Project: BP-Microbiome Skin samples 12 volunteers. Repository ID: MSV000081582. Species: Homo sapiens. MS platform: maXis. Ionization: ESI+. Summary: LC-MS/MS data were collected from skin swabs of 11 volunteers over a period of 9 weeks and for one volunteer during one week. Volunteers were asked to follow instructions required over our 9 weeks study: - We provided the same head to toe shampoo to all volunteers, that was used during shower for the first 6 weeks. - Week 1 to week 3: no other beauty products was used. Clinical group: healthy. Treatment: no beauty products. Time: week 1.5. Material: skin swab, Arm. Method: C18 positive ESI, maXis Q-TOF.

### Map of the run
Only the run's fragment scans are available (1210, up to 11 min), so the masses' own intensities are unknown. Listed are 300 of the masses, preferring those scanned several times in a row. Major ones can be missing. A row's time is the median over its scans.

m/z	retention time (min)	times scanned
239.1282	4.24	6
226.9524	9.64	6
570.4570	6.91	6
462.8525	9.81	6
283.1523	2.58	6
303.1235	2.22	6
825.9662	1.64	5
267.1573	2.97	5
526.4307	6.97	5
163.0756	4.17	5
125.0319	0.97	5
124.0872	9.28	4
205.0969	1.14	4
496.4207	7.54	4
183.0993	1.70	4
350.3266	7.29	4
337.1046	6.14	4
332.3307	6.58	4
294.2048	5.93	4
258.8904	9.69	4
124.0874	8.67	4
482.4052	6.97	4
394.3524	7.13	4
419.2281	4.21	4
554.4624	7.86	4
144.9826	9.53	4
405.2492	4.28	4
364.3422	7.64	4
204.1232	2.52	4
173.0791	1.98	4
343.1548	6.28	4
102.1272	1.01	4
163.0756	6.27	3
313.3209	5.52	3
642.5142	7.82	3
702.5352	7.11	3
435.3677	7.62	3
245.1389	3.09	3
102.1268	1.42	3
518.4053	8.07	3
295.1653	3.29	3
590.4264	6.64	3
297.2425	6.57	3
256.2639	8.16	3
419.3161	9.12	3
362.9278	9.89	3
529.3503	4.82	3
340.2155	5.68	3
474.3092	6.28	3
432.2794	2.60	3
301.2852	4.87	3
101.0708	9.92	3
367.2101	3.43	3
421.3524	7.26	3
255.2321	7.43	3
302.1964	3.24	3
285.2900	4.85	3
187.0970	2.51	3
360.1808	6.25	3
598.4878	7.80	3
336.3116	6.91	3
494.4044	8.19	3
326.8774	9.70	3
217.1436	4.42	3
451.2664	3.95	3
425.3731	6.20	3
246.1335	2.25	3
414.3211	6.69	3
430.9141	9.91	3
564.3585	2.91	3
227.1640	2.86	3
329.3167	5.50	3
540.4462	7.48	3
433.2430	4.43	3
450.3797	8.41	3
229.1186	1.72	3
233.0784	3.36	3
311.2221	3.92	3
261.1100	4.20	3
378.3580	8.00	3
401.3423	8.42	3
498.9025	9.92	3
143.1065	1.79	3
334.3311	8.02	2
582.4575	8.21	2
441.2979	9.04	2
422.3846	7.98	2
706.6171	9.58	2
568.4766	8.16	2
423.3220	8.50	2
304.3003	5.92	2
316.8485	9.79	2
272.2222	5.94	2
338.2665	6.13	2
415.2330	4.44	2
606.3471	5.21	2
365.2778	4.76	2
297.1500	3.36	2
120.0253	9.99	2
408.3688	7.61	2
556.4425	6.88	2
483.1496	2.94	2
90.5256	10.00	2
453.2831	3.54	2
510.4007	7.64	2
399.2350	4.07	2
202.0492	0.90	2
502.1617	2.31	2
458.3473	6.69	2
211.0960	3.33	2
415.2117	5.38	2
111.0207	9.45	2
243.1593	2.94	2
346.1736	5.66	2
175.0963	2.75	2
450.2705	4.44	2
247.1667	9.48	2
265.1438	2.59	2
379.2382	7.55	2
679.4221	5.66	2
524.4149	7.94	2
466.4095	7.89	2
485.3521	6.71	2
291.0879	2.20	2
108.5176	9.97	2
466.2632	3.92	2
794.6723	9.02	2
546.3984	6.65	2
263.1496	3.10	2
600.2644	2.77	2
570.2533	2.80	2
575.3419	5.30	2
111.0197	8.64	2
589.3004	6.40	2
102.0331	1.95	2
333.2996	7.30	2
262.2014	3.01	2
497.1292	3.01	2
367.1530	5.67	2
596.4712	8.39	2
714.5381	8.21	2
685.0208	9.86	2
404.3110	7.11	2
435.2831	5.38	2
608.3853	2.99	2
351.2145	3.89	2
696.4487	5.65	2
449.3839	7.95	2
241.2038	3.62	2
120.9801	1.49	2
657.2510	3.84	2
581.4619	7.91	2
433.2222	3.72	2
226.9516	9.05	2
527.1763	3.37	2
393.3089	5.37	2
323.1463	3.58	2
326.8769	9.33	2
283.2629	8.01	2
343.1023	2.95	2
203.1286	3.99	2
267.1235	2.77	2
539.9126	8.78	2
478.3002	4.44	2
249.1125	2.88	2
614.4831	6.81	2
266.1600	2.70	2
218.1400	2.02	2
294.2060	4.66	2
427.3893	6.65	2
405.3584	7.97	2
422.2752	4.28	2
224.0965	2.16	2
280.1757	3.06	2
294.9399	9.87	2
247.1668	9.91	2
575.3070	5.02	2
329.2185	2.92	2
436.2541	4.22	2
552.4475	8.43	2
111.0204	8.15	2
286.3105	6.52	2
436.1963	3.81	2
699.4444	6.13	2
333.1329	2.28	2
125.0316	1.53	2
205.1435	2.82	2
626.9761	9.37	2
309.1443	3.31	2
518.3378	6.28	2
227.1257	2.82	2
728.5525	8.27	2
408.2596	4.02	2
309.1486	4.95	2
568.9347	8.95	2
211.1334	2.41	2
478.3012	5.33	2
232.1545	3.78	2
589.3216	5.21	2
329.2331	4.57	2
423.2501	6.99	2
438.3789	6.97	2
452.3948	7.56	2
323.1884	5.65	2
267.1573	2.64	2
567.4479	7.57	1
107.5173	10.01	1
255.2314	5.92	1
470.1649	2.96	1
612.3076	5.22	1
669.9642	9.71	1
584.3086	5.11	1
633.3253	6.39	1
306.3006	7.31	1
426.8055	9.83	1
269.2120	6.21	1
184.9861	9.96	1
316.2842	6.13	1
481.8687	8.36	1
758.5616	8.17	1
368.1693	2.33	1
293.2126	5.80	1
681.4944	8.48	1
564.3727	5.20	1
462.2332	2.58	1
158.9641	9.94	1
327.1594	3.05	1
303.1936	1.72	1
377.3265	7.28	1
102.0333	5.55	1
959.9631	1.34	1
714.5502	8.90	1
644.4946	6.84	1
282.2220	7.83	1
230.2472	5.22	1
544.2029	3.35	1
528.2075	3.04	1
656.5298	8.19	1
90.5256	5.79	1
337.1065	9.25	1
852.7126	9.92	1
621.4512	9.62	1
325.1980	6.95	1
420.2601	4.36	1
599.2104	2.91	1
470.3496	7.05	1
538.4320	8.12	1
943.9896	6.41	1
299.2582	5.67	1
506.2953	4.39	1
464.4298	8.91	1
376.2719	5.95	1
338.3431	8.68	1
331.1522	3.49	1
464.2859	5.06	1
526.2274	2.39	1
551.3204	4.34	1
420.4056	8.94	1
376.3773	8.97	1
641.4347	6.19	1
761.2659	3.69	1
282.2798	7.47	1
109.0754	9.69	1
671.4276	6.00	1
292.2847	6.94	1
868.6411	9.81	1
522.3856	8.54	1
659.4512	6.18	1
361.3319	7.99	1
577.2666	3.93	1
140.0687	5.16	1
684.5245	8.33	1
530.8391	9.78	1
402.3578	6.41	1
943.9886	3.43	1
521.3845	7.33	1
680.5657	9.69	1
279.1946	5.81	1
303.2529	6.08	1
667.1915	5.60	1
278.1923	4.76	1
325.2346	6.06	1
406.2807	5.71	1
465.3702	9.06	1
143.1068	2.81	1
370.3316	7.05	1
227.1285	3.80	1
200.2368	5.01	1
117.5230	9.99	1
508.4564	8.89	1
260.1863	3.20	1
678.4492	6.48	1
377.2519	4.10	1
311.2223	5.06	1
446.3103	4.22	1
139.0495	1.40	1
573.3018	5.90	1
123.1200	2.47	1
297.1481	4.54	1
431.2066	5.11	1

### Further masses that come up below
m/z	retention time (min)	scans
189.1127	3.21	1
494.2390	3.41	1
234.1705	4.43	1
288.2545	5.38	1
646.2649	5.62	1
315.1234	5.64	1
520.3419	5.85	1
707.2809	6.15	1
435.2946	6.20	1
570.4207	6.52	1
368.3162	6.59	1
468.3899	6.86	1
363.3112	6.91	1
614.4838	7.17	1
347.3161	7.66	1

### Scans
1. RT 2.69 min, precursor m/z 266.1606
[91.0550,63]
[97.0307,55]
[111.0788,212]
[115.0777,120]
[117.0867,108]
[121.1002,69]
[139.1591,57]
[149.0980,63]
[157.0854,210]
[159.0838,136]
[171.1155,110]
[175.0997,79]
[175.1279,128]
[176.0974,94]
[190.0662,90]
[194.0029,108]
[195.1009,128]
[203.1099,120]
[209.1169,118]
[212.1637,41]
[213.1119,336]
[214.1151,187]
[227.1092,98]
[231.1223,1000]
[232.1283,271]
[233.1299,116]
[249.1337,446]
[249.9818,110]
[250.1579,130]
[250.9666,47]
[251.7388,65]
A weak lead: MG 8:1;O2, C11H20O6, [M+NH4]+. This scan alone may not settle the call.
Peak formulas, by exact mass:
- 91.0550 C7H7+
- 121.1002 C9H13+
- 157.0854 C8H13O3+
- 195.1009 C11H15O3+
- 213.1119 C11H17O4+
- 231.1223 C11H19O5+
- 249.1337 C11H21O6+

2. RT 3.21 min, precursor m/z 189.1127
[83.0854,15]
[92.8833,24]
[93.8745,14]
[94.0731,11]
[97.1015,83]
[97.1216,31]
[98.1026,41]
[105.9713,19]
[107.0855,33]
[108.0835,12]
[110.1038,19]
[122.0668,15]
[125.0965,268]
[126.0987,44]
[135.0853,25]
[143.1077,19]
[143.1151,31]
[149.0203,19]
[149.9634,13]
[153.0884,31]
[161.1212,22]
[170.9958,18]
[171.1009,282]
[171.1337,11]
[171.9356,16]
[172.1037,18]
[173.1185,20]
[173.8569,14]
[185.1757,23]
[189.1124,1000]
Tentatively Azelaic acid, O=C(O)CCCCCCCC(=O)O (C9H16O4, [M+H]+). Class: Fatty Acyls. This scan alone may not settle the call.
Candidates for C9H16O4 [M+H]+, with the chance of each:
- 0.66 Azelaic acid, O=C(O)CCCCCCCC(=O)O
- 0.34 something else
Peak formulas, by exact mass:
- 83.0854 C6H11+
- 97.1015 C7H13+
- 107.0855 C8H11+
- 125.0965 C8H13O+
- 143.1077 C8H15O2+
- 171.1009 C9H15O3+
- 189.1124 C9H17O4+ precursor

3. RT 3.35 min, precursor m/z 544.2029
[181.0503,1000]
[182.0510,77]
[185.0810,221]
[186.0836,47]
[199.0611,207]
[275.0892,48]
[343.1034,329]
Tentatively COc1cc(C(=O)OCC2OC(Oc3cc(OC)c(OC)c(OC)c3)C(O)C(O)C2O)cc(OC)c1O or a related isomer (C24H30O13, [M+NH4]+). Class: Tannins.
Candidates for C24H30O13 [M+NH4]+, with the chance of each:
- 0.38 COc1cc(C(=O)OCC2OC(Oc3cc(OC)c(OC)c(OC)c3)C(O)C(O)C2O)cc(OC)c1O
- 0.62 something else
Peak formulas, by exact mass:
- 181.0503 C9H9O4+
- 185.0810 C9H13O4+
- 199.0611 C9H11O5+
- 275.0892 C15H15O5+
- 343.1034 C15H19O9+

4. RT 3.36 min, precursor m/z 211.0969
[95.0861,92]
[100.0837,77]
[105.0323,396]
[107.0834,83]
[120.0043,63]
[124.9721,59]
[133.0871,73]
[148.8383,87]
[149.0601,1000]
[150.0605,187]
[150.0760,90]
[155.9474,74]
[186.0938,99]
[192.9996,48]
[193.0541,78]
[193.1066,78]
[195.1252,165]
Likely 2-(2-Hydroxyethoxy)ethyl benzoate, O=C(OCCOCCO)c1ccccc1 (C11H14O4, [M+H]+). Class: Benzene and substituted derivatives. This scan alone may not settle the call.
Candidates for C11H14O4 [M+H]+, with the chance of each:
- 0.77 2-(2-Hydroxyethoxy)ethyl benzoate, O=C(OCCOCCO)c1ccccc1
- 0.23 something else
Peak formulas, by exact mass:
- 95.0861 C7H11+
- 105.0323 C7H5O+ benzoyl
- 149.0601 C9H9O2+

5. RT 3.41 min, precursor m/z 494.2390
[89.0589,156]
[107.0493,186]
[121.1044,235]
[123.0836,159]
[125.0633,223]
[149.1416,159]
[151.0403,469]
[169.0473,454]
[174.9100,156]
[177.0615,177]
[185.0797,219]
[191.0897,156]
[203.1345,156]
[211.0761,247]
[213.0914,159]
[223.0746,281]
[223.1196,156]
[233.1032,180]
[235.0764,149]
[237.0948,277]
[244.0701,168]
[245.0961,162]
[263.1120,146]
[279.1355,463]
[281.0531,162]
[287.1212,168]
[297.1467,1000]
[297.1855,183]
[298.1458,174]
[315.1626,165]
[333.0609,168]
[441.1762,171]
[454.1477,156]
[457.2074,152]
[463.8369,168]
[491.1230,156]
Tentatively O=C(CCc1ccc(O)cc1)CC(CCc1ccc(O)cc1)OC1OC(CO)C(O)C(O)C1O or a related isomer (C25H32O9, [M+NH4]+). This scan alone may not settle the call.
Peak formulas, by exact mass:
- 89.0589 C4H9O2+
- 107.0493 C7H7O+
- 151.0403 C8H7O3+
- 185.0797 C9H13O4+
- 191.0897 C8H15O5+
- 211.0761 C14H11O2+
- 213.0914 C14H13O2+
- 223.0746 C15H11O2+
- 233.1032 C10H17O6+
- 235.0764 C16H11O2+
- 237.0948 C9H17O7+
- 245.0961 C18H13O+
- 263.1120 C11H19O7+
- 297.1467 C19H21O3+
- 297.1855 C20H25O2+
- 298.1458 C18H20NO3+
- 315.1626 C12H27O9+

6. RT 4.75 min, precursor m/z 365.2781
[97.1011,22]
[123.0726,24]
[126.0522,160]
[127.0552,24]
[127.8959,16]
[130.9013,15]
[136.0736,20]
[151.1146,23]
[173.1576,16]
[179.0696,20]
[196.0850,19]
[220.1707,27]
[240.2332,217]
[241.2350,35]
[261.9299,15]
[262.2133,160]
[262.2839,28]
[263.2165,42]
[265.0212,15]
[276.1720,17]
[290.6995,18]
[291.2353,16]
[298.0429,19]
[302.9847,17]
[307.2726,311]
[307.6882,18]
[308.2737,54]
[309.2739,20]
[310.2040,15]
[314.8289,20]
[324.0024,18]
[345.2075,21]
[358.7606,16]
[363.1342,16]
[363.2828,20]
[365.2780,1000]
[M+Na]+ of C19H38N2O3; probably Lauramidopropyl betaine, CCCCCCCCCCCC(=O)NCCC[N+](C)(C)CC(=O)[O-] or a near isomer. Class: Carboxylic acids and derivatives.
Peak formulas, by exact mass:
- 97.1011 C7H13+
- 126.0522 C4H9NNaO2+
- 136.0736 C6H11NNaO+
- 240.2332 C15H30NO+
- 262.2133 C15H29NNaO+
- 309.2739 C18H38NaO2+
- 365.2780 C19H38N2NaO3+ precursor

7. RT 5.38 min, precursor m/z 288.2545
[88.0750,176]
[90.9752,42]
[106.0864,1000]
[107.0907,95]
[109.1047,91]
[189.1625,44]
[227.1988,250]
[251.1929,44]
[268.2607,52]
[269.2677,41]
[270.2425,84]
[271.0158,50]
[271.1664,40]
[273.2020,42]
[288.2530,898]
Tentatively Lauryl diethanolamide, CCCCCCCCCCCC(=O)N(CCO)CCO or a related isomer (C16H33NO3, [M+H]+). This scan alone may not settle the call.
Peak formulas, by exact mass:
- 88.0750 C4H10NO+
- 106.0864 C4H12NO2+
- 189.1625 C14H21+
- 227.1988 C14H27O2+
- 270.2425 C16H32NO2+
- 288.2530 C16H34NO3+ precursor

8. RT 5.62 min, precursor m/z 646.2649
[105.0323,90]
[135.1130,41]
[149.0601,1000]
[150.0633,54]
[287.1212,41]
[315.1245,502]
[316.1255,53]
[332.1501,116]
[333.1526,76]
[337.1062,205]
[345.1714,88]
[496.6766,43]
Likely Diethylene glycol dibenzoate, O=C(OCCOCCOC(=O)c1ccccc1)c1ccccc1 (C18H18O5, [2M+NH4]+). Another ion of the same compound would help confirm this.
Peak formulas, by exact mass:
- 105.0323 C7H5O+ benzoyl
- 149.0601 C9H9O2+
- 332.1501 C18H22NO5+
- 333.1526 C15H25O8+
- 337.1062 C20H17O5+

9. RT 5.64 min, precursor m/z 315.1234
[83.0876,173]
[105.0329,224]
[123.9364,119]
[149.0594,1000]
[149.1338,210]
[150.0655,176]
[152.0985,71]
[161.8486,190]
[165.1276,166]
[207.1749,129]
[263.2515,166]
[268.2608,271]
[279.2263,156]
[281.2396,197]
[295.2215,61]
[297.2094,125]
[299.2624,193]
Appears at about the same time as scan 8, and together they fit one molecule, C18H18O5, as [2M+NH4]+ there and [M+H]+ here. Tentatively Diethylene glycol dibenzoate, O=C(OCCOCCOC(=O)c1ccccc1)c1ccccc1 (C18H18O5, [M+H]+).

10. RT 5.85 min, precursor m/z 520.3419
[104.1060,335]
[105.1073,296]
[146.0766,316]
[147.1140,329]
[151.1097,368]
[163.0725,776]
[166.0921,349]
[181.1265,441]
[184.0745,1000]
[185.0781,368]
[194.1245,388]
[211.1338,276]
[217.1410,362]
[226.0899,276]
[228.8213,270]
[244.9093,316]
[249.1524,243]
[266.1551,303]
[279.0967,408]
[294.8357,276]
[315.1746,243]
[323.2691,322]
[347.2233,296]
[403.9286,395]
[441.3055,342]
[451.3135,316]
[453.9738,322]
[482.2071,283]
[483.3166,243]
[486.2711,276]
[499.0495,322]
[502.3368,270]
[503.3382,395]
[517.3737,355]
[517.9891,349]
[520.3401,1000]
Fragments are those of a lysophosphatidylcholine. Mass fits LPC 18:2, C26H50NO7P, as [M+H]+.
Peak formulas, by exact mass:
- 104.1060 C5H14NO+
- 211.1338 C12H19O3+
- 266.1551 C18H20NO+
- 279.0967 C11H20O6P+
- 323.2691 C17H40O3P+
- 520.3401 C26H51NO7P+ precursor

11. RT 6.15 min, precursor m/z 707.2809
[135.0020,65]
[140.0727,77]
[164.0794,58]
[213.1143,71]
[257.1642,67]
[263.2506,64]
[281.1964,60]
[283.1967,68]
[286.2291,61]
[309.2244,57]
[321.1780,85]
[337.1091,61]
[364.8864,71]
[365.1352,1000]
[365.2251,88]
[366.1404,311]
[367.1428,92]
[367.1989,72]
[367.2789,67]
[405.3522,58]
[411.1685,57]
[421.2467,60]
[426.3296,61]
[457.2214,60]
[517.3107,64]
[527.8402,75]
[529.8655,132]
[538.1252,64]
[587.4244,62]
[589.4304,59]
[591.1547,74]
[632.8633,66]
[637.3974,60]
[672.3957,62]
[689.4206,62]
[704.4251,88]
Tentatively Di(propylene glycol) dibenzoate, CC(COCC(C)OC(=O)c1ccccc1)OC(=O)c1ccccc1 or a related isomer (C20H22O5, [2M+Na]+). Another ion of the same compound would help confirm this.
Peak formulas, by exact mass:
- 281.1964 C13H29O6+
- 367.1989 C16H31O9+
- 411.1685 C29H24NaO+
- 421.2467 C29H34NaO+

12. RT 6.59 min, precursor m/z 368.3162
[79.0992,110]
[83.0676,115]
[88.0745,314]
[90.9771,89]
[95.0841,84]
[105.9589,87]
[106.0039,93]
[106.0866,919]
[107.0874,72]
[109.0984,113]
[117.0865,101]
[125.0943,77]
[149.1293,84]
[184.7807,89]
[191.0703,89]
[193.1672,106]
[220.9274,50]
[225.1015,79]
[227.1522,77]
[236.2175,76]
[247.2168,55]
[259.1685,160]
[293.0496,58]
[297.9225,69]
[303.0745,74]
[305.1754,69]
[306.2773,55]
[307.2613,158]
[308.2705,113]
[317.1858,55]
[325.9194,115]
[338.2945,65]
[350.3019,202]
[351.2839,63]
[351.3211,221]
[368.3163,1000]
A weak lead: FA 18:2 amide of diethanolamine, C22H41NO3, [M+H]+.
Peak formulas, by exact mass:
- 88.0745 C4H10NO+
- 95.0841 C7H11+
- 106.0866 C4H12NO2+
- 306.2773 C20H36NO+
- 307.2613 C20H35O2+
- 350.3019 C22H40NO2+
- 368.3163 C22H42NO3+ precursor

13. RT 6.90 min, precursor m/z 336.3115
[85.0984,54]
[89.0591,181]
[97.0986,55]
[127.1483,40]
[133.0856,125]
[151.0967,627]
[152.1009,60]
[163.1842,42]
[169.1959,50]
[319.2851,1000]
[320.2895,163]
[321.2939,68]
Tentatively Triethylene Glycol Monododecyl Ether, CCCCCCCCCCCCOCCOCCOCCO or a related isomer (C18H38O4, [M+NH4]+). This scan alone may not settle the call.
Peak formulas, by exact mass:
- 127.1483 C9H19+
- 151.0967 C6H15O4+
- 169.1959 C12H25+
- 319.2851 C18H39O4+

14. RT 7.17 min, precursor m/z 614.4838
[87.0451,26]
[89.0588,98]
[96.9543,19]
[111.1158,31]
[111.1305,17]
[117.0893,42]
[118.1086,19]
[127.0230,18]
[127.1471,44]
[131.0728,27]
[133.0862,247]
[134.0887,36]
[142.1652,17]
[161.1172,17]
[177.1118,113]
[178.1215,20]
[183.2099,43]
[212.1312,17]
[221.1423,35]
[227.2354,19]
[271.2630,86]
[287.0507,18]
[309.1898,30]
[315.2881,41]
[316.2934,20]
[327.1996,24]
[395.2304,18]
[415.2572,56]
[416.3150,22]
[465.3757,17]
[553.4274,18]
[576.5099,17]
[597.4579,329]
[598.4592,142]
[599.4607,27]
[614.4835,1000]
Tentatively CCCCCCCCCCCCCOCCOCCOCCOCCOCCOCCOCCOCCOCCO or a related isomer (C31H64O10, [M+NH4]+). Class: Organooxygen compounds.
Candidates for C31H64O10 [M+NH4]+, with the chance of each:
- 0.37 CCCCCCCCCCCCCOCCOCCOCCOCCOCCOCCOCCOCCOCCO
- 0.06 CC(C)CCCCCCCCCCOCCOCCOCCOCCOCCOCCOCCOCCOCCO
- 0.04 CCCCCCCCCCC(C)COCCOCCOCCOCCOCCOCCOCCOCCOCCO
- 0.53 something else
Peak formulas, by exact mass:
- 87.0451 C4H7O2+
- 89.0588 C4H9O2+
- 111.1158 C8H15+
- 127.1471 C9H19+
- 133.0862 C6H13O3+
- 161.1172 C8H17O3+
- 177.1118 C8H17O4+
- 178.1215 C11H16NO+
- 183.2099 C13H27+
- 227.2354 C15H31O+
- 271.2630 C17H35O2+
- 309.1898 C14H29O7+
- 315.2881 C19H39O3+
- 327.1996 C14H31O8+
- 465.3757 C25H53O7+
- 553.4274 C29H61O9+
- 597.4579 C31H65O10+
- 614.4835 C31H68NO10+ precursor

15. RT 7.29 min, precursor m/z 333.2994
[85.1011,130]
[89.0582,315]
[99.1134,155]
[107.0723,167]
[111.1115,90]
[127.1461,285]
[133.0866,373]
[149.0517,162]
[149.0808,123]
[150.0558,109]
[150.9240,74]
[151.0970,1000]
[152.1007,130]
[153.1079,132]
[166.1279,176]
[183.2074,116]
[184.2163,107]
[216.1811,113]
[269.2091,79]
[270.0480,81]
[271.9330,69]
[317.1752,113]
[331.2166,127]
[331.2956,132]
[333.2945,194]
Tentatively 2-[2-(2-tridecoxyethoxy)ethoxy]ethanol, CCCCCCCCCCCCCOCCOCCOCCO or a related isomer (C19H40O4, [M+H]+).

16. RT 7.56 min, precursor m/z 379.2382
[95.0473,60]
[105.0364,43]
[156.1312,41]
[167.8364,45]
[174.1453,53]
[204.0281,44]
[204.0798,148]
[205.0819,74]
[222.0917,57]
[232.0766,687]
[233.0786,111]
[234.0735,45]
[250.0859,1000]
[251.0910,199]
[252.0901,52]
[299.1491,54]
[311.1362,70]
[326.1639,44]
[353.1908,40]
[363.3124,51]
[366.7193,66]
Tentatively Octocrylene, CCCCC(CC)COC(=O)C(C#N)=C(c1ccccc1)c1ccccc1 (C24H27NO2, [M+NH4]+). This scan alone may not settle the call.
Candidates for C24H27NO2 [M+NH4]+, with the chance of each:
- 0.52 Octocrylene, CCCCC(CC)COC(=O)C(C#N)=C(c1ccccc1)c1ccccc1
- 0.48 something else
Peak formulas, by exact mass:
- 204.0798 C15H10N+
- 222.0917 C15H12NO+
- 250.0859 C16H12NO2+

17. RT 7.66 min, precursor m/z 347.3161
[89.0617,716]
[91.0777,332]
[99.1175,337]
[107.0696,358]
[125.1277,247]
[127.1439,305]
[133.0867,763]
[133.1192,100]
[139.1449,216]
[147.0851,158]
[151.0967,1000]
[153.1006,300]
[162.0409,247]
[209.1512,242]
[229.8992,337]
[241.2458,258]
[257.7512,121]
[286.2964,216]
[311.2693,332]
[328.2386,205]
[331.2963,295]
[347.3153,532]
Tentatively 2-[2-(2-tetradecoxyethoxy)ethoxy]ethanol, CCCCCCCCCCCCCCOCCOCCOCCO or a related isomer (C20H42O4, [M+H]+). Much of the strong signal is not assigned to this ion.

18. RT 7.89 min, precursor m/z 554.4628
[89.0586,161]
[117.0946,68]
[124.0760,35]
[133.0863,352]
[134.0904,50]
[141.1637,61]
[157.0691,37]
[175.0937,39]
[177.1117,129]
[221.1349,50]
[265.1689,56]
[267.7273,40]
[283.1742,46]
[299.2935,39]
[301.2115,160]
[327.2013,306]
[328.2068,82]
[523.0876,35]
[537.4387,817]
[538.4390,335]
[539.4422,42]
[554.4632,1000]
Tentatively CCCCCCCCCCCCCCCOCCOCCOCCOCCOCCOCCOCCO or a related isomer (C29H60O8, [M+NH4]+). Class: Organooxygen compounds.
Peak formulas, by exact mass:
- 141.1637 C10H21+
- 283.1742 C12H27O7+
- 299.2935 C19H39O2+
- 327.2013 C14H31O8+
- 537.4387 C29H61O8+
- 554.4632 C29H64NO8+ precursor

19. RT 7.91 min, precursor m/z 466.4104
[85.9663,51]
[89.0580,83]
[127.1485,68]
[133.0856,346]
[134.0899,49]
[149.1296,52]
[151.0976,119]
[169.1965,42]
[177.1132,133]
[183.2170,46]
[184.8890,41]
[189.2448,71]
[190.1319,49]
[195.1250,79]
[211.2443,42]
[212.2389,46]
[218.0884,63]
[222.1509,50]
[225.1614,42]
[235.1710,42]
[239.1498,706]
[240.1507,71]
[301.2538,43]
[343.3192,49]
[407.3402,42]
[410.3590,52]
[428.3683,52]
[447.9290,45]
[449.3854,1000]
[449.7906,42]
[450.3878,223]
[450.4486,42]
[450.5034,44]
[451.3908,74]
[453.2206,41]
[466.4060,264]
Tentatively CCCCCCCCCCCCCCCOCCOCCOCCOCCOCCO or a related isomer (C25H52O6, [M+NH4]+). Class: Organooxygen compounds.
Peak formulas, by exact mass:
- 127.1485 C9H19+
- 151.0976 C6H15O4+
- 212.2389 C14H30N+
- 235.1710 C15H23O2+
- 239.1498 C10H23O6+
- 449.3854 C25H53O6+
- 466.4060 C25H56NO6+ precursor

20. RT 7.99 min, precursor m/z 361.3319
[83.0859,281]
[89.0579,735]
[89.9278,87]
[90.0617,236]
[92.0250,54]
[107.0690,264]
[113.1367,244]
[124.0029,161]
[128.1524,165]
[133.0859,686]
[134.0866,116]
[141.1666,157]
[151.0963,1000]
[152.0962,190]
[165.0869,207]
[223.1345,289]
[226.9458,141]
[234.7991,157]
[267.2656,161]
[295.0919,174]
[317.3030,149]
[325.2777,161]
[M+H]+ of C21H44O4; probably 2-[2-(2-pentadecoxyethoxy)ethoxy]ethanol, CCCCCCCCCCCCCCCOCCOCCOCCO or a near isomer. Much of the strong signal is not assigned to this ion.

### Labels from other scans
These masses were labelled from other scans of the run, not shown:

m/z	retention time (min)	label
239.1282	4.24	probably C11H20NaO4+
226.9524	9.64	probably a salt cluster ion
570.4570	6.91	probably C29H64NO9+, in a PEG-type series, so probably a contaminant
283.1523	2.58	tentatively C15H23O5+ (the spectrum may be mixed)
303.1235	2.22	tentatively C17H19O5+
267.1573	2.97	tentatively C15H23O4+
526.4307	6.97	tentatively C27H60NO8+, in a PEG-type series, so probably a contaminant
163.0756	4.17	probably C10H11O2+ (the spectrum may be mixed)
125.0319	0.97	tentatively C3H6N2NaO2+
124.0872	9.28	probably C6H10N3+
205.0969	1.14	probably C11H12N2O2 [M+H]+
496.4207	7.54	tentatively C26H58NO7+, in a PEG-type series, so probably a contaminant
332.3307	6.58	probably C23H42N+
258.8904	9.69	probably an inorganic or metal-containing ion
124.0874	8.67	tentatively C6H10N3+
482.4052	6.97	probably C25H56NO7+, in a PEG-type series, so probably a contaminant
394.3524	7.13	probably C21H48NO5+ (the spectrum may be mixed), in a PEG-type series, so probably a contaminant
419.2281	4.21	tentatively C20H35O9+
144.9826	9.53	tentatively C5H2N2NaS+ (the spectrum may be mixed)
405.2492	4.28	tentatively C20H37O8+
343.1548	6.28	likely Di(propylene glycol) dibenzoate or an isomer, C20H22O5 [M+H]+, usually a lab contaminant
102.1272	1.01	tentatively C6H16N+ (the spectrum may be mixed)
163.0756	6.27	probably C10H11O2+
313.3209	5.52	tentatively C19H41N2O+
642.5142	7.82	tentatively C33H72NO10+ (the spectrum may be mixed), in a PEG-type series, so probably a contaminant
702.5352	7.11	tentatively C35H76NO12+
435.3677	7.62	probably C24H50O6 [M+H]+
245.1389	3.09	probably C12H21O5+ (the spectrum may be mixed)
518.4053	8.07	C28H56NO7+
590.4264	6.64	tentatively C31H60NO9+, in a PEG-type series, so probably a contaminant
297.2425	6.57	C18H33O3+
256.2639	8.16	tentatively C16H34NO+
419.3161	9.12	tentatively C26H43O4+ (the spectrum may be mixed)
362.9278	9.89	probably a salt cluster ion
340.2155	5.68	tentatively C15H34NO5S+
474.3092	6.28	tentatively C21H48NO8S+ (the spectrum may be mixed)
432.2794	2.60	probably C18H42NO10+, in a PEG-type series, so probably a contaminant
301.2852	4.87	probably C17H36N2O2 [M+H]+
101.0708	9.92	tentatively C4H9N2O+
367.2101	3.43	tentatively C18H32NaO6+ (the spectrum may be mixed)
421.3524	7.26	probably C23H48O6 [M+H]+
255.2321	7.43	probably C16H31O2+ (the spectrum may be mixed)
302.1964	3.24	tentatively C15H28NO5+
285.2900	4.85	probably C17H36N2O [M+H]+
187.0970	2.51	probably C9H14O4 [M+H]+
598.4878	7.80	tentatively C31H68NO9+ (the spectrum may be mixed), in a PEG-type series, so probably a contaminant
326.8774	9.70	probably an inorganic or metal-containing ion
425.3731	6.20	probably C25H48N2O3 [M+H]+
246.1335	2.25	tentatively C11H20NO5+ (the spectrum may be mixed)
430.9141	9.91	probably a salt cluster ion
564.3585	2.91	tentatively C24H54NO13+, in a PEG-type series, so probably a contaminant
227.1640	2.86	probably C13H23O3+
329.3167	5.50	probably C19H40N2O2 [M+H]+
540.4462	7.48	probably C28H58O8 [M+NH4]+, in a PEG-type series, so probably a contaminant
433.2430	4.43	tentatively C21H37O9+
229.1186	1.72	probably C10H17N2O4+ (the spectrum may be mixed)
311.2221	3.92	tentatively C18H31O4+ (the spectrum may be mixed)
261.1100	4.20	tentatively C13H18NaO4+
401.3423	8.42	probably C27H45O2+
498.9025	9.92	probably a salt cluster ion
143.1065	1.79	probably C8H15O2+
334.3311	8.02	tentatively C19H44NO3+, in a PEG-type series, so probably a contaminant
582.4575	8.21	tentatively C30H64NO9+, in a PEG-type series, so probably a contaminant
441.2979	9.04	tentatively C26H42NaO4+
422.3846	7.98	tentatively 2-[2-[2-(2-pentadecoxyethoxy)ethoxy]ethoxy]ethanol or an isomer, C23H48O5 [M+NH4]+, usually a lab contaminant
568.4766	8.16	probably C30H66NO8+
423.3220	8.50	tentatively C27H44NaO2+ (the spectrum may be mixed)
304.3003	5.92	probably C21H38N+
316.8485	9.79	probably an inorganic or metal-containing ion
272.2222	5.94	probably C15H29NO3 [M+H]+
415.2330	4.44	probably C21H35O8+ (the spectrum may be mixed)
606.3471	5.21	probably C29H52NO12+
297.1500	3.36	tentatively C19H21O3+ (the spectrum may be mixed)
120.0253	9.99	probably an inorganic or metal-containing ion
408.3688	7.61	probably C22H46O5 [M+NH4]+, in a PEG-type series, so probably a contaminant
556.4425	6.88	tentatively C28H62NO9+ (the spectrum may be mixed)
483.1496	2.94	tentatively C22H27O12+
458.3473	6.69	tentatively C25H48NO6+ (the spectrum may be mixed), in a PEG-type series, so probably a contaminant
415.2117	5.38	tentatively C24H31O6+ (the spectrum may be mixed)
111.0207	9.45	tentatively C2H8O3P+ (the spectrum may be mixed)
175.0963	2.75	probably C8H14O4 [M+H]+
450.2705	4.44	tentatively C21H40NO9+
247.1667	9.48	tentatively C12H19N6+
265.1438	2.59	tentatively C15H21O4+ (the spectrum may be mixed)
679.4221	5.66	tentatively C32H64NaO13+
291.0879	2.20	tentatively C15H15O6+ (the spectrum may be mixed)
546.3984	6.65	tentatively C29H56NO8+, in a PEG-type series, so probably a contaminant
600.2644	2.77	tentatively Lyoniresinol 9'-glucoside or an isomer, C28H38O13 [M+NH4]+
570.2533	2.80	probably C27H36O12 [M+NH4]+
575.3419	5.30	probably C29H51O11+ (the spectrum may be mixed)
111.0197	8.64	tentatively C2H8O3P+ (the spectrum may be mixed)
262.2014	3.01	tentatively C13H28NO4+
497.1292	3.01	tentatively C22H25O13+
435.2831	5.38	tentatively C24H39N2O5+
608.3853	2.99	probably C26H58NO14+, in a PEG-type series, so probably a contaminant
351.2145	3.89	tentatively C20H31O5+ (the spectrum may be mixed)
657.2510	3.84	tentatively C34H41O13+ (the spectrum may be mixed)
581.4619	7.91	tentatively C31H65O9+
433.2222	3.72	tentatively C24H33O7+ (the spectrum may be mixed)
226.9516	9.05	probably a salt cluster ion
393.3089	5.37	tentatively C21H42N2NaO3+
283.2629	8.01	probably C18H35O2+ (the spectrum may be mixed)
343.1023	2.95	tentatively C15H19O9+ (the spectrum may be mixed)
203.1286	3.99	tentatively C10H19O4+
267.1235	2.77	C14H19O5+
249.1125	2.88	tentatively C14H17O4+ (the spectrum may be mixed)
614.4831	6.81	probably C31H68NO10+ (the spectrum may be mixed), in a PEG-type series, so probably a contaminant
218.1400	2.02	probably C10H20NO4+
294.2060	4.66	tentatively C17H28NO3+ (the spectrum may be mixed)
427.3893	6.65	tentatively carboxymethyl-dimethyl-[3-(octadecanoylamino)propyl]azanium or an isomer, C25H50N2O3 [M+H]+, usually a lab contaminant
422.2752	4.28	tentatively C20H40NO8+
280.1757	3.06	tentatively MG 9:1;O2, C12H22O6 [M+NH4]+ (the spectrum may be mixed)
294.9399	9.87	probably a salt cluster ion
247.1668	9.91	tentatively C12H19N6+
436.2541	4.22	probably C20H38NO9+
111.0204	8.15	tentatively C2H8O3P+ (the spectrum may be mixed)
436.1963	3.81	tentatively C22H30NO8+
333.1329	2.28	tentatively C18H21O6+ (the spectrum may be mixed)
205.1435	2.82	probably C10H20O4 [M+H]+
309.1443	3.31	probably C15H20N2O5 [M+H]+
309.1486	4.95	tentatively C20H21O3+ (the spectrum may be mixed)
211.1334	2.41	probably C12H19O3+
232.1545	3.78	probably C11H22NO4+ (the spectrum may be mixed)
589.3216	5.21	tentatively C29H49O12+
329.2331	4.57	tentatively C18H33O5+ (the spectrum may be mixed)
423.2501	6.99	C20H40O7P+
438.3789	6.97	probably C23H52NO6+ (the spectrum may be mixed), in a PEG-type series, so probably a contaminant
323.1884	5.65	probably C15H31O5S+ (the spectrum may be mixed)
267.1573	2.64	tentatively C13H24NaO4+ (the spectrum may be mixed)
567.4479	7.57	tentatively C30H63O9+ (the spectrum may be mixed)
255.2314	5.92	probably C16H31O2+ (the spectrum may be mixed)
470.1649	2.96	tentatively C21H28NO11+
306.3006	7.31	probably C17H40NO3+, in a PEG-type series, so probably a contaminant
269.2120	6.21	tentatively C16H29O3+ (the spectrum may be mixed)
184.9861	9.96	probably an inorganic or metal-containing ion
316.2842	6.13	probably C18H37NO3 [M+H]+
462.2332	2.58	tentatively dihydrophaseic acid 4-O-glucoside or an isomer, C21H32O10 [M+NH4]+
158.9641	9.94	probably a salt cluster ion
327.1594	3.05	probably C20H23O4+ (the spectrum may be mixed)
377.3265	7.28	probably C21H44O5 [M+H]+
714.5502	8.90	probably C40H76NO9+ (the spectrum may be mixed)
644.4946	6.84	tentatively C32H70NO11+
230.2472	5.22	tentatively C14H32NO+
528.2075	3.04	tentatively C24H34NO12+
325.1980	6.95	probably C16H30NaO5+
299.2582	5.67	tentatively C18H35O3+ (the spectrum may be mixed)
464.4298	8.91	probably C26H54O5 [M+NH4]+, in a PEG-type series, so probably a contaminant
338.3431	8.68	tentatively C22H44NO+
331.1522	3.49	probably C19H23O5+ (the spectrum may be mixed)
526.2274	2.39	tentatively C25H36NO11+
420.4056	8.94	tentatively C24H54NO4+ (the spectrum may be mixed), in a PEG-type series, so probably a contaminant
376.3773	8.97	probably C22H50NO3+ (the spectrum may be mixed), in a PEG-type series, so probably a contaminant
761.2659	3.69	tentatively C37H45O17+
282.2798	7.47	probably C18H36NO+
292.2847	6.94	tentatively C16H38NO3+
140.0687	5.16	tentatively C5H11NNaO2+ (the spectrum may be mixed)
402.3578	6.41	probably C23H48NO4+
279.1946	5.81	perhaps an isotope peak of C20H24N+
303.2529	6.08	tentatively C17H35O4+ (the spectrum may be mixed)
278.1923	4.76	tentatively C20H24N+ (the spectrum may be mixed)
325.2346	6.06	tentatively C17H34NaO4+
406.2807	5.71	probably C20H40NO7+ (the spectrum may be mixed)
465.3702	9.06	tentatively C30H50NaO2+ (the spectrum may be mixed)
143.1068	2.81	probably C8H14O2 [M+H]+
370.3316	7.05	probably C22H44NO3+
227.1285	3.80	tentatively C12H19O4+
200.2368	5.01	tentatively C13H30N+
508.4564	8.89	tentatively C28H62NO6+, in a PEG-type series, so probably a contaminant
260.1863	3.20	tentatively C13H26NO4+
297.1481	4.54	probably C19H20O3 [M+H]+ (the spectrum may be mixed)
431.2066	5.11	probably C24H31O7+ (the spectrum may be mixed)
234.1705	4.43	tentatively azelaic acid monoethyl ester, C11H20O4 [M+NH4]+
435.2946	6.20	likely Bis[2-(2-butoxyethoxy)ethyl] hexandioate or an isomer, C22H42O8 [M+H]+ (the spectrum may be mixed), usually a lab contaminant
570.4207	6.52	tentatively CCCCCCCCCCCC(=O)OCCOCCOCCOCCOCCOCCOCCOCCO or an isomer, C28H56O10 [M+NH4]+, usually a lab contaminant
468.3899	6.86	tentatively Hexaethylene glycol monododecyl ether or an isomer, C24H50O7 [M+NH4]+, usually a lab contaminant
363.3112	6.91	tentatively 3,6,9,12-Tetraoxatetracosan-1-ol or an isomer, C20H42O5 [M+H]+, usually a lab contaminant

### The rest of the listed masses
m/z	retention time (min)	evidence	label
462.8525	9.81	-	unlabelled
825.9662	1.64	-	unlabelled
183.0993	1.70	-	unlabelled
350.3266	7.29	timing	probably [M+NH4]+ of the molecule that gives 333.2996 (tentatively 2-[2-(2-tridecoxyethoxy)ethoxy]ethanol or an isomer), usually a lab contaminant
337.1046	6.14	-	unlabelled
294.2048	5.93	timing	probably [M+Na]+ of the molecule that gives 272.2222 (C15H29NO3)
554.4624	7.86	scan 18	tentatively CCCCCCCCCCCCCCCOCCOCCOCCOCCOCCOCCOCCO or an isomer, C29H60O8 [M+NH4]+, usually a lab contaminant
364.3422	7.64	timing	probably [M+NH4]+ of the molecule that gives 347.3161 (tentatively 2-[2-(2-tetradecoxyethoxy)ethoxy]ethanol or an isomer), usually a lab contaminant
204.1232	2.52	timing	probably [M+NH4]+ of the molecule that gives 187.0970 (C9H14O4)
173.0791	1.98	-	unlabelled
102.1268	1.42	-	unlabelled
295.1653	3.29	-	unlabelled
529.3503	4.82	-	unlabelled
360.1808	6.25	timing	probably [M+NH4]+ of the molecule that gives 343.1548 (likely Di(propylene glycol) dibenzoate or an isomer), usually a lab contaminant
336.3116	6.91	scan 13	tentatively Triethylene Glycol Monododecyl Ether or an isomer, C18H38O4 [M+NH4]+, usually a lab contaminant
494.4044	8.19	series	likely a PEG-type polymer or detergent, one of a series 44.026 Da apart in neutral mass
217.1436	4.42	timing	probably [M+H]+ of the molecule that gives 234.1705 (tentatively azelaic acid monoethyl ester)
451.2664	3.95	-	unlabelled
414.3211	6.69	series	likely a PEG-type polymer or detergent, one of a series 44.026 Da apart in neutral mass
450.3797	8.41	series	likely a PEG-type polymer or detergent, one of a series 44.026 Da apart in neutral mass
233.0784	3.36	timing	probably [M+Na]+ of the molecule that gives 211.0960 (likely 2-(2-Hydroxyethoxy)ethyl benzoate), usually a lab contaminant
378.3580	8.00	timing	probably [M+NH4]+ of the molecule that gives 361.3319 (likely 2-[2-(2-pentadecoxyethoxy)ethoxy]ethanol or an isomer), usually a lab contaminant
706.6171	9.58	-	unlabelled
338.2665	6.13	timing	probably [M+Na]+ of the molecule that gives 316.2842 (C18H37NO3)
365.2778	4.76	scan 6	likely Lauramidopropyl betaine or an isomer, C19H38N2O3 [M+Na]+, usually a lab contaminant
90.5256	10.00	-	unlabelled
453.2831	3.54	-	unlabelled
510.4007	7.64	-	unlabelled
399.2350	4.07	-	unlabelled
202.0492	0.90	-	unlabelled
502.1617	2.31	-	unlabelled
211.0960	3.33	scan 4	likely 2-(2-Hydroxyethoxy)ethyl benzoate, C11H14O4 [M+H]+, usually a lab contaminant
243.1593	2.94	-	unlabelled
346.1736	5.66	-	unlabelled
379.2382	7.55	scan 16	tentatively Octocrylene, C24H27NO2 [M+NH4]+, usually a lab contaminant
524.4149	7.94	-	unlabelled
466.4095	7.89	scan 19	tentatively CCCCCCCCCCCCCCCOCCOCCOCCOCCOCCO or an isomer, C25H52O6 [M+NH4]+, usually a lab contaminant
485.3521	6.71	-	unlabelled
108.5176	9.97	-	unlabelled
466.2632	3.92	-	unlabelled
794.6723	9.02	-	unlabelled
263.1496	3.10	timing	probably [M+H]+ of the molecule that gives 280.1757 (tentatively MG 9:1;O2)
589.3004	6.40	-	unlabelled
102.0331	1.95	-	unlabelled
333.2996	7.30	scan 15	tentatively 2-[2-(2-tridecoxyethoxy)ethoxy]ethanol or an isomer, C19H40O4 [M+H]+, usually a lab contaminant
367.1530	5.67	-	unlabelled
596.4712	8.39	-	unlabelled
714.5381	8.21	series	likely a PEG-type polymer or detergent, one of a series 44.026 Da apart in neutral mass
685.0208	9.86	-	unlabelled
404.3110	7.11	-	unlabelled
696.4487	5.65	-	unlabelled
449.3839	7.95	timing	probably [M+H]+ of the molecule that gives 466.4095 (tentatively CCCCCCCCCCCCCCCOCCOCCOCCOCCOCCO or an isomer), usually a lab contaminant
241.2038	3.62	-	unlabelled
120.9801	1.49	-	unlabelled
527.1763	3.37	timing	probably [M+H]+ of the molecule that gives 544.2029 (C24H30O13)
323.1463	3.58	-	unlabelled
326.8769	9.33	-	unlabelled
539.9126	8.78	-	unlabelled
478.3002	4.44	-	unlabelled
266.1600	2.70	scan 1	tentatively MG 8:1;O2, C11H20O6 [M+NH4]+
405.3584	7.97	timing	probably [M+H]+ of the molecule that gives 422.3846 (C23H48O5), usually a lab contaminant
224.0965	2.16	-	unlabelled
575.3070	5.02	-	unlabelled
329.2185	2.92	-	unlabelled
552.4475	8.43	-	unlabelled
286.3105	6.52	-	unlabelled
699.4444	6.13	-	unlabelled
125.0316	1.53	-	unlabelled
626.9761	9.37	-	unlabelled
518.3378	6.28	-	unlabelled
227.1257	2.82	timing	probably [M+Na]+ of the molecule that gives 205.1435 (C10H20O4)
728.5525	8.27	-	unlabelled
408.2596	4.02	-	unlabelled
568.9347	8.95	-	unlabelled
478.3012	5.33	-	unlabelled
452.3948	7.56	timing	probably [M+NH4]+ of the molecule that gives 435.3677 (C24H50O6)
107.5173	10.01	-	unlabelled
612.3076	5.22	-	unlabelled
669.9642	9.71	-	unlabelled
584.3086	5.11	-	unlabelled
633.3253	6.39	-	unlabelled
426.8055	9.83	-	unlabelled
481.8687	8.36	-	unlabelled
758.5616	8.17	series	likely a PEG-type polymer or detergent, one of a series 44.026 Da apart in neutral mass
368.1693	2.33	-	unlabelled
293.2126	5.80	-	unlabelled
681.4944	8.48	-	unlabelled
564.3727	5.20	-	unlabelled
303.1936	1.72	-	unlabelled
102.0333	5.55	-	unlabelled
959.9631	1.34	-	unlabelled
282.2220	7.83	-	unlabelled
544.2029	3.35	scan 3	tentatively COc1cc(C(=O)OCC2OC(Oc3cc(OC)c(OC)c(OC)c3)C(O)C(O)C2O)cc(OC)c1O or an isomer, C24H30O13 [M+NH4]+
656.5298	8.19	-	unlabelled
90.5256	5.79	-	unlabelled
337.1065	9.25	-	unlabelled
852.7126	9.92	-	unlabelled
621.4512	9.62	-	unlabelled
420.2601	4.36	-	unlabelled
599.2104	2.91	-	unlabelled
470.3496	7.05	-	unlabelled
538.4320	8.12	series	likely a PEG-type polymer or detergent, one of a series 44.026 Da apart in neutral mass
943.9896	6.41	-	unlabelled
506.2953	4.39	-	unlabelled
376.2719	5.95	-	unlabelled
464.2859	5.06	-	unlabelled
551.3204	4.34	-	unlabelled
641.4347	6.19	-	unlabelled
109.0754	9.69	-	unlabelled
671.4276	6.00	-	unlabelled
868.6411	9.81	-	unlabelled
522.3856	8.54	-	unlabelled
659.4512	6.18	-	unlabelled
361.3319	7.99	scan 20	likely 2-[2-(2-pentadecoxyethoxy)ethoxy]ethanol or an isomer, C21H44O4 [M+H]+ (the spectrum may be mixed), usually a lab contaminant
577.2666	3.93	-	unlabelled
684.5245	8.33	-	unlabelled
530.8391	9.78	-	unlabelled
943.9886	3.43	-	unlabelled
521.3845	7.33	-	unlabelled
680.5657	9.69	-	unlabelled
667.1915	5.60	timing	probably [2M+K]+ of the molecule that gives 646.2649 (likely Diethylene glycol dibenzoate), usually a lab contaminant
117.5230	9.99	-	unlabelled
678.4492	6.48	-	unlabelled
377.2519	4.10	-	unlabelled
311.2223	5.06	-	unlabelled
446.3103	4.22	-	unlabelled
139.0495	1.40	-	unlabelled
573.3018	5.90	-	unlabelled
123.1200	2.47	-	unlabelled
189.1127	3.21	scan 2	tentatively Azelaic acid, C9H16O4 [M+H]+
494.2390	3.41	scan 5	tentatively O=C(CCc1ccc(O)cc1)CC(CCc1ccc(O)cc1)OC1OC(CO)C(O)C(O)C1O or an isomer, C25H32O9 [M+NH4]+
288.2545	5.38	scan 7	tentatively Lauryl diethanolamide or an isomer, C16H33NO3 [M+H]+, usually a lab contaminant
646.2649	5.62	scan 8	likely Diethylene glycol dibenzoate, C18H18O5 [2M+NH4]+, usually a lab contaminant
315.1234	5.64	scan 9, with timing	probably [M+H]+ of the molecule that gives 646.2649 (likely Diethylene glycol dibenzoate), usually a lab contaminant
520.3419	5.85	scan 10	LPC 18:2, C26H50NO7P [M+H]+
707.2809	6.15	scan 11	tentatively Di(propylene glycol) dibenzoate or an isomer, C20H22O5 [2M+Na]+, usually a lab contaminant
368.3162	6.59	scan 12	tentatively FA 18:2 amide of diethanolamine, C22H41NO3 [M+H]+, usually a lab contaminant
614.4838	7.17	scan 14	tentatively CCCCCCCCCCCCCOCCOCCOCCOCCOCCOCCOCCOCCOCCO or an isomer, C31H64O10 [M+NH4]+, usually a lab contaminant
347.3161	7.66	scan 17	tentatively 2-[2-(2-tetradecoxyethoxy)ethoxy]ethanol or an isomer, C20H42O4 [M+H]+ (the spectrum may be mixed), usually a lab contaminant

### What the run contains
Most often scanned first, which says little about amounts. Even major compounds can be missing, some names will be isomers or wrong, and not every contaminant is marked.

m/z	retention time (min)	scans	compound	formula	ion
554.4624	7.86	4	tentatively CCCCCCCCCCCCCCCOCCOCCOCCOCCOCCOCCOCCO or an isomer, usually a lab contaminant	C29H60O8	[M+NH4]+
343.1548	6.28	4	likely Di(propylene glycol) dibenzoate or an isomer, usually a lab contaminant	C20H22O5	[M+H]+
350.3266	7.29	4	tentatively 2-[2-(2-tridecoxyethoxy)ethoxy]ethanol or an isomer, usually a lab contaminant	C19H40O4	probably [M+NH4]+
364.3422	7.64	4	tentatively 2-[2-(2-tetradecoxyethoxy)ethoxy]ethanol or an isomer (the spectrum may be mixed), usually a lab contaminant	C20H42O4	probably [M+NH4]+
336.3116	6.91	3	tentatively Triethylene Glycol Monododecyl Ether or an isomer, usually a lab contaminant	C18H38O4	[M+NH4]+
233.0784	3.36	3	likely 2-(2-Hydroxyethoxy)ethyl benzoate, usually a lab contaminant	C11H14O4	probably [M+Na]+
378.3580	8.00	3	likely 2-[2-(2-pentadecoxyethoxy)ethoxy]ethanol or an isomer (the spectrum may be mixed), usually a lab contaminant	C21H44O4	probably [M+NH4]+
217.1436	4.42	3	tentatively azelaic acid monoethyl ester	C11H20O4	probably [M+H]+
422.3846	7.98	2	tentatively 2-[2-[2-(2-pentadecoxyethoxy)ethoxy]ethoxy]ethanol or an isomer, usually a lab contaminant	C23H48O5	[M+NH4]+
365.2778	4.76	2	likely Lauramidopropyl betaine or an isomer, usually a lab contaminant	C19H38N2O3	[M+Na]+
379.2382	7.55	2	tentatively Octocrylene, usually a lab contaminant	C24H27NO2	[M+NH4]+
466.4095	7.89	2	tentatively CCCCCCCCCCCCCCCOCCOCCOCCOCCOCCO or an isomer, usually a lab contaminant	C25H52O6	[M+NH4]+
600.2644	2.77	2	tentatively Lyoniresinol 9'-glucoside or an isomer	C28H38O13	[M+NH4]+
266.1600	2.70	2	tentatively MG 8:1;O2	C11H20O6	[M+NH4]+
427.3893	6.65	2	tentatively carboxymethyl-dimethyl-[3-(octadecanoylamino)propyl]azanium or an isomer, usually a lab contaminant	C25H50N2O3	[M+H]+
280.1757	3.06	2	tentatively MG 9:1;O2 (the spectrum may be mixed)	C12H22O6	[M+NH4]+
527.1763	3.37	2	tentatively COc1cc(C(=O)OCC2OC(Oc3cc(OC)c(OC)c(OC)c3)C(O)C(O)C2O)cc(OC)c1O or an isomer	C24H30O13	probably [M+H]+
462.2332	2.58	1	tentatively dihydrophaseic acid 4-O-glucoside or an isomer	C21H32O10	[M+NH4]+
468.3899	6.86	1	tentatively Hexaethylene glycol monododecyl ether or an isomer, usually a lab contaminant	C24H50O7	[M+NH4]+
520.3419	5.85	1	LPC 18:2	C26H50NO7P	[M+H]+
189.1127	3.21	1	tentatively Azelaic acid	C9H16O4	[M+H]+
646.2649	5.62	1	likely Diethylene glycol dibenzoate, usually a lab contaminant	C18H18O5	[2M+NH4]+
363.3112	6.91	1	tentatively 3,6,9,12-Tetraoxatetracosan-1-ol or an isomer, usually a lab contaminant	C20H42O5	[M+H]+
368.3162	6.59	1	tentatively FA 18:2 amide of diethanolamine, usually a lab contaminant	C22H41NO3	[M+H]+
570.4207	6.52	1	tentatively CCCCCCCCCCCC(=O)OCCOCCOCCOCCOCCOCCOCCOCCO or an isomer, usually a lab contaminant	C28H56O10	[M+NH4]+
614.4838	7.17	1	tentatively CCCCCCCCCCCCCOCCOCCOCCOCCOCCOCCOCCOCCOCCO or an isomer, usually a lab contaminant	C31H64O10	[M+NH4]+
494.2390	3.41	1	tentatively O=C(CCc1ccc(O)cc1)CC(CCc1ccc(O)cc1)OC1OC(CO)C(O)C(O)C1O or an isomer	C25H32O9	[M+NH4]+
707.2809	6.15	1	tentatively Di(propylene glycol) dibenzoate or an isomer, usually a lab contaminant	C20H22O5	[2M+Na]+
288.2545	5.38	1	tentatively Lauryl diethanolamide or an isomer, usually a lab contaminant	C16H33NO3	[M+H]+
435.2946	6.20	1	likely Bis[2-(2-butoxyethoxy)ethyl] hexandioate or an isomer (the spectrum may be mixed), usually a lab contaminant	C22H42O8	[M+H]+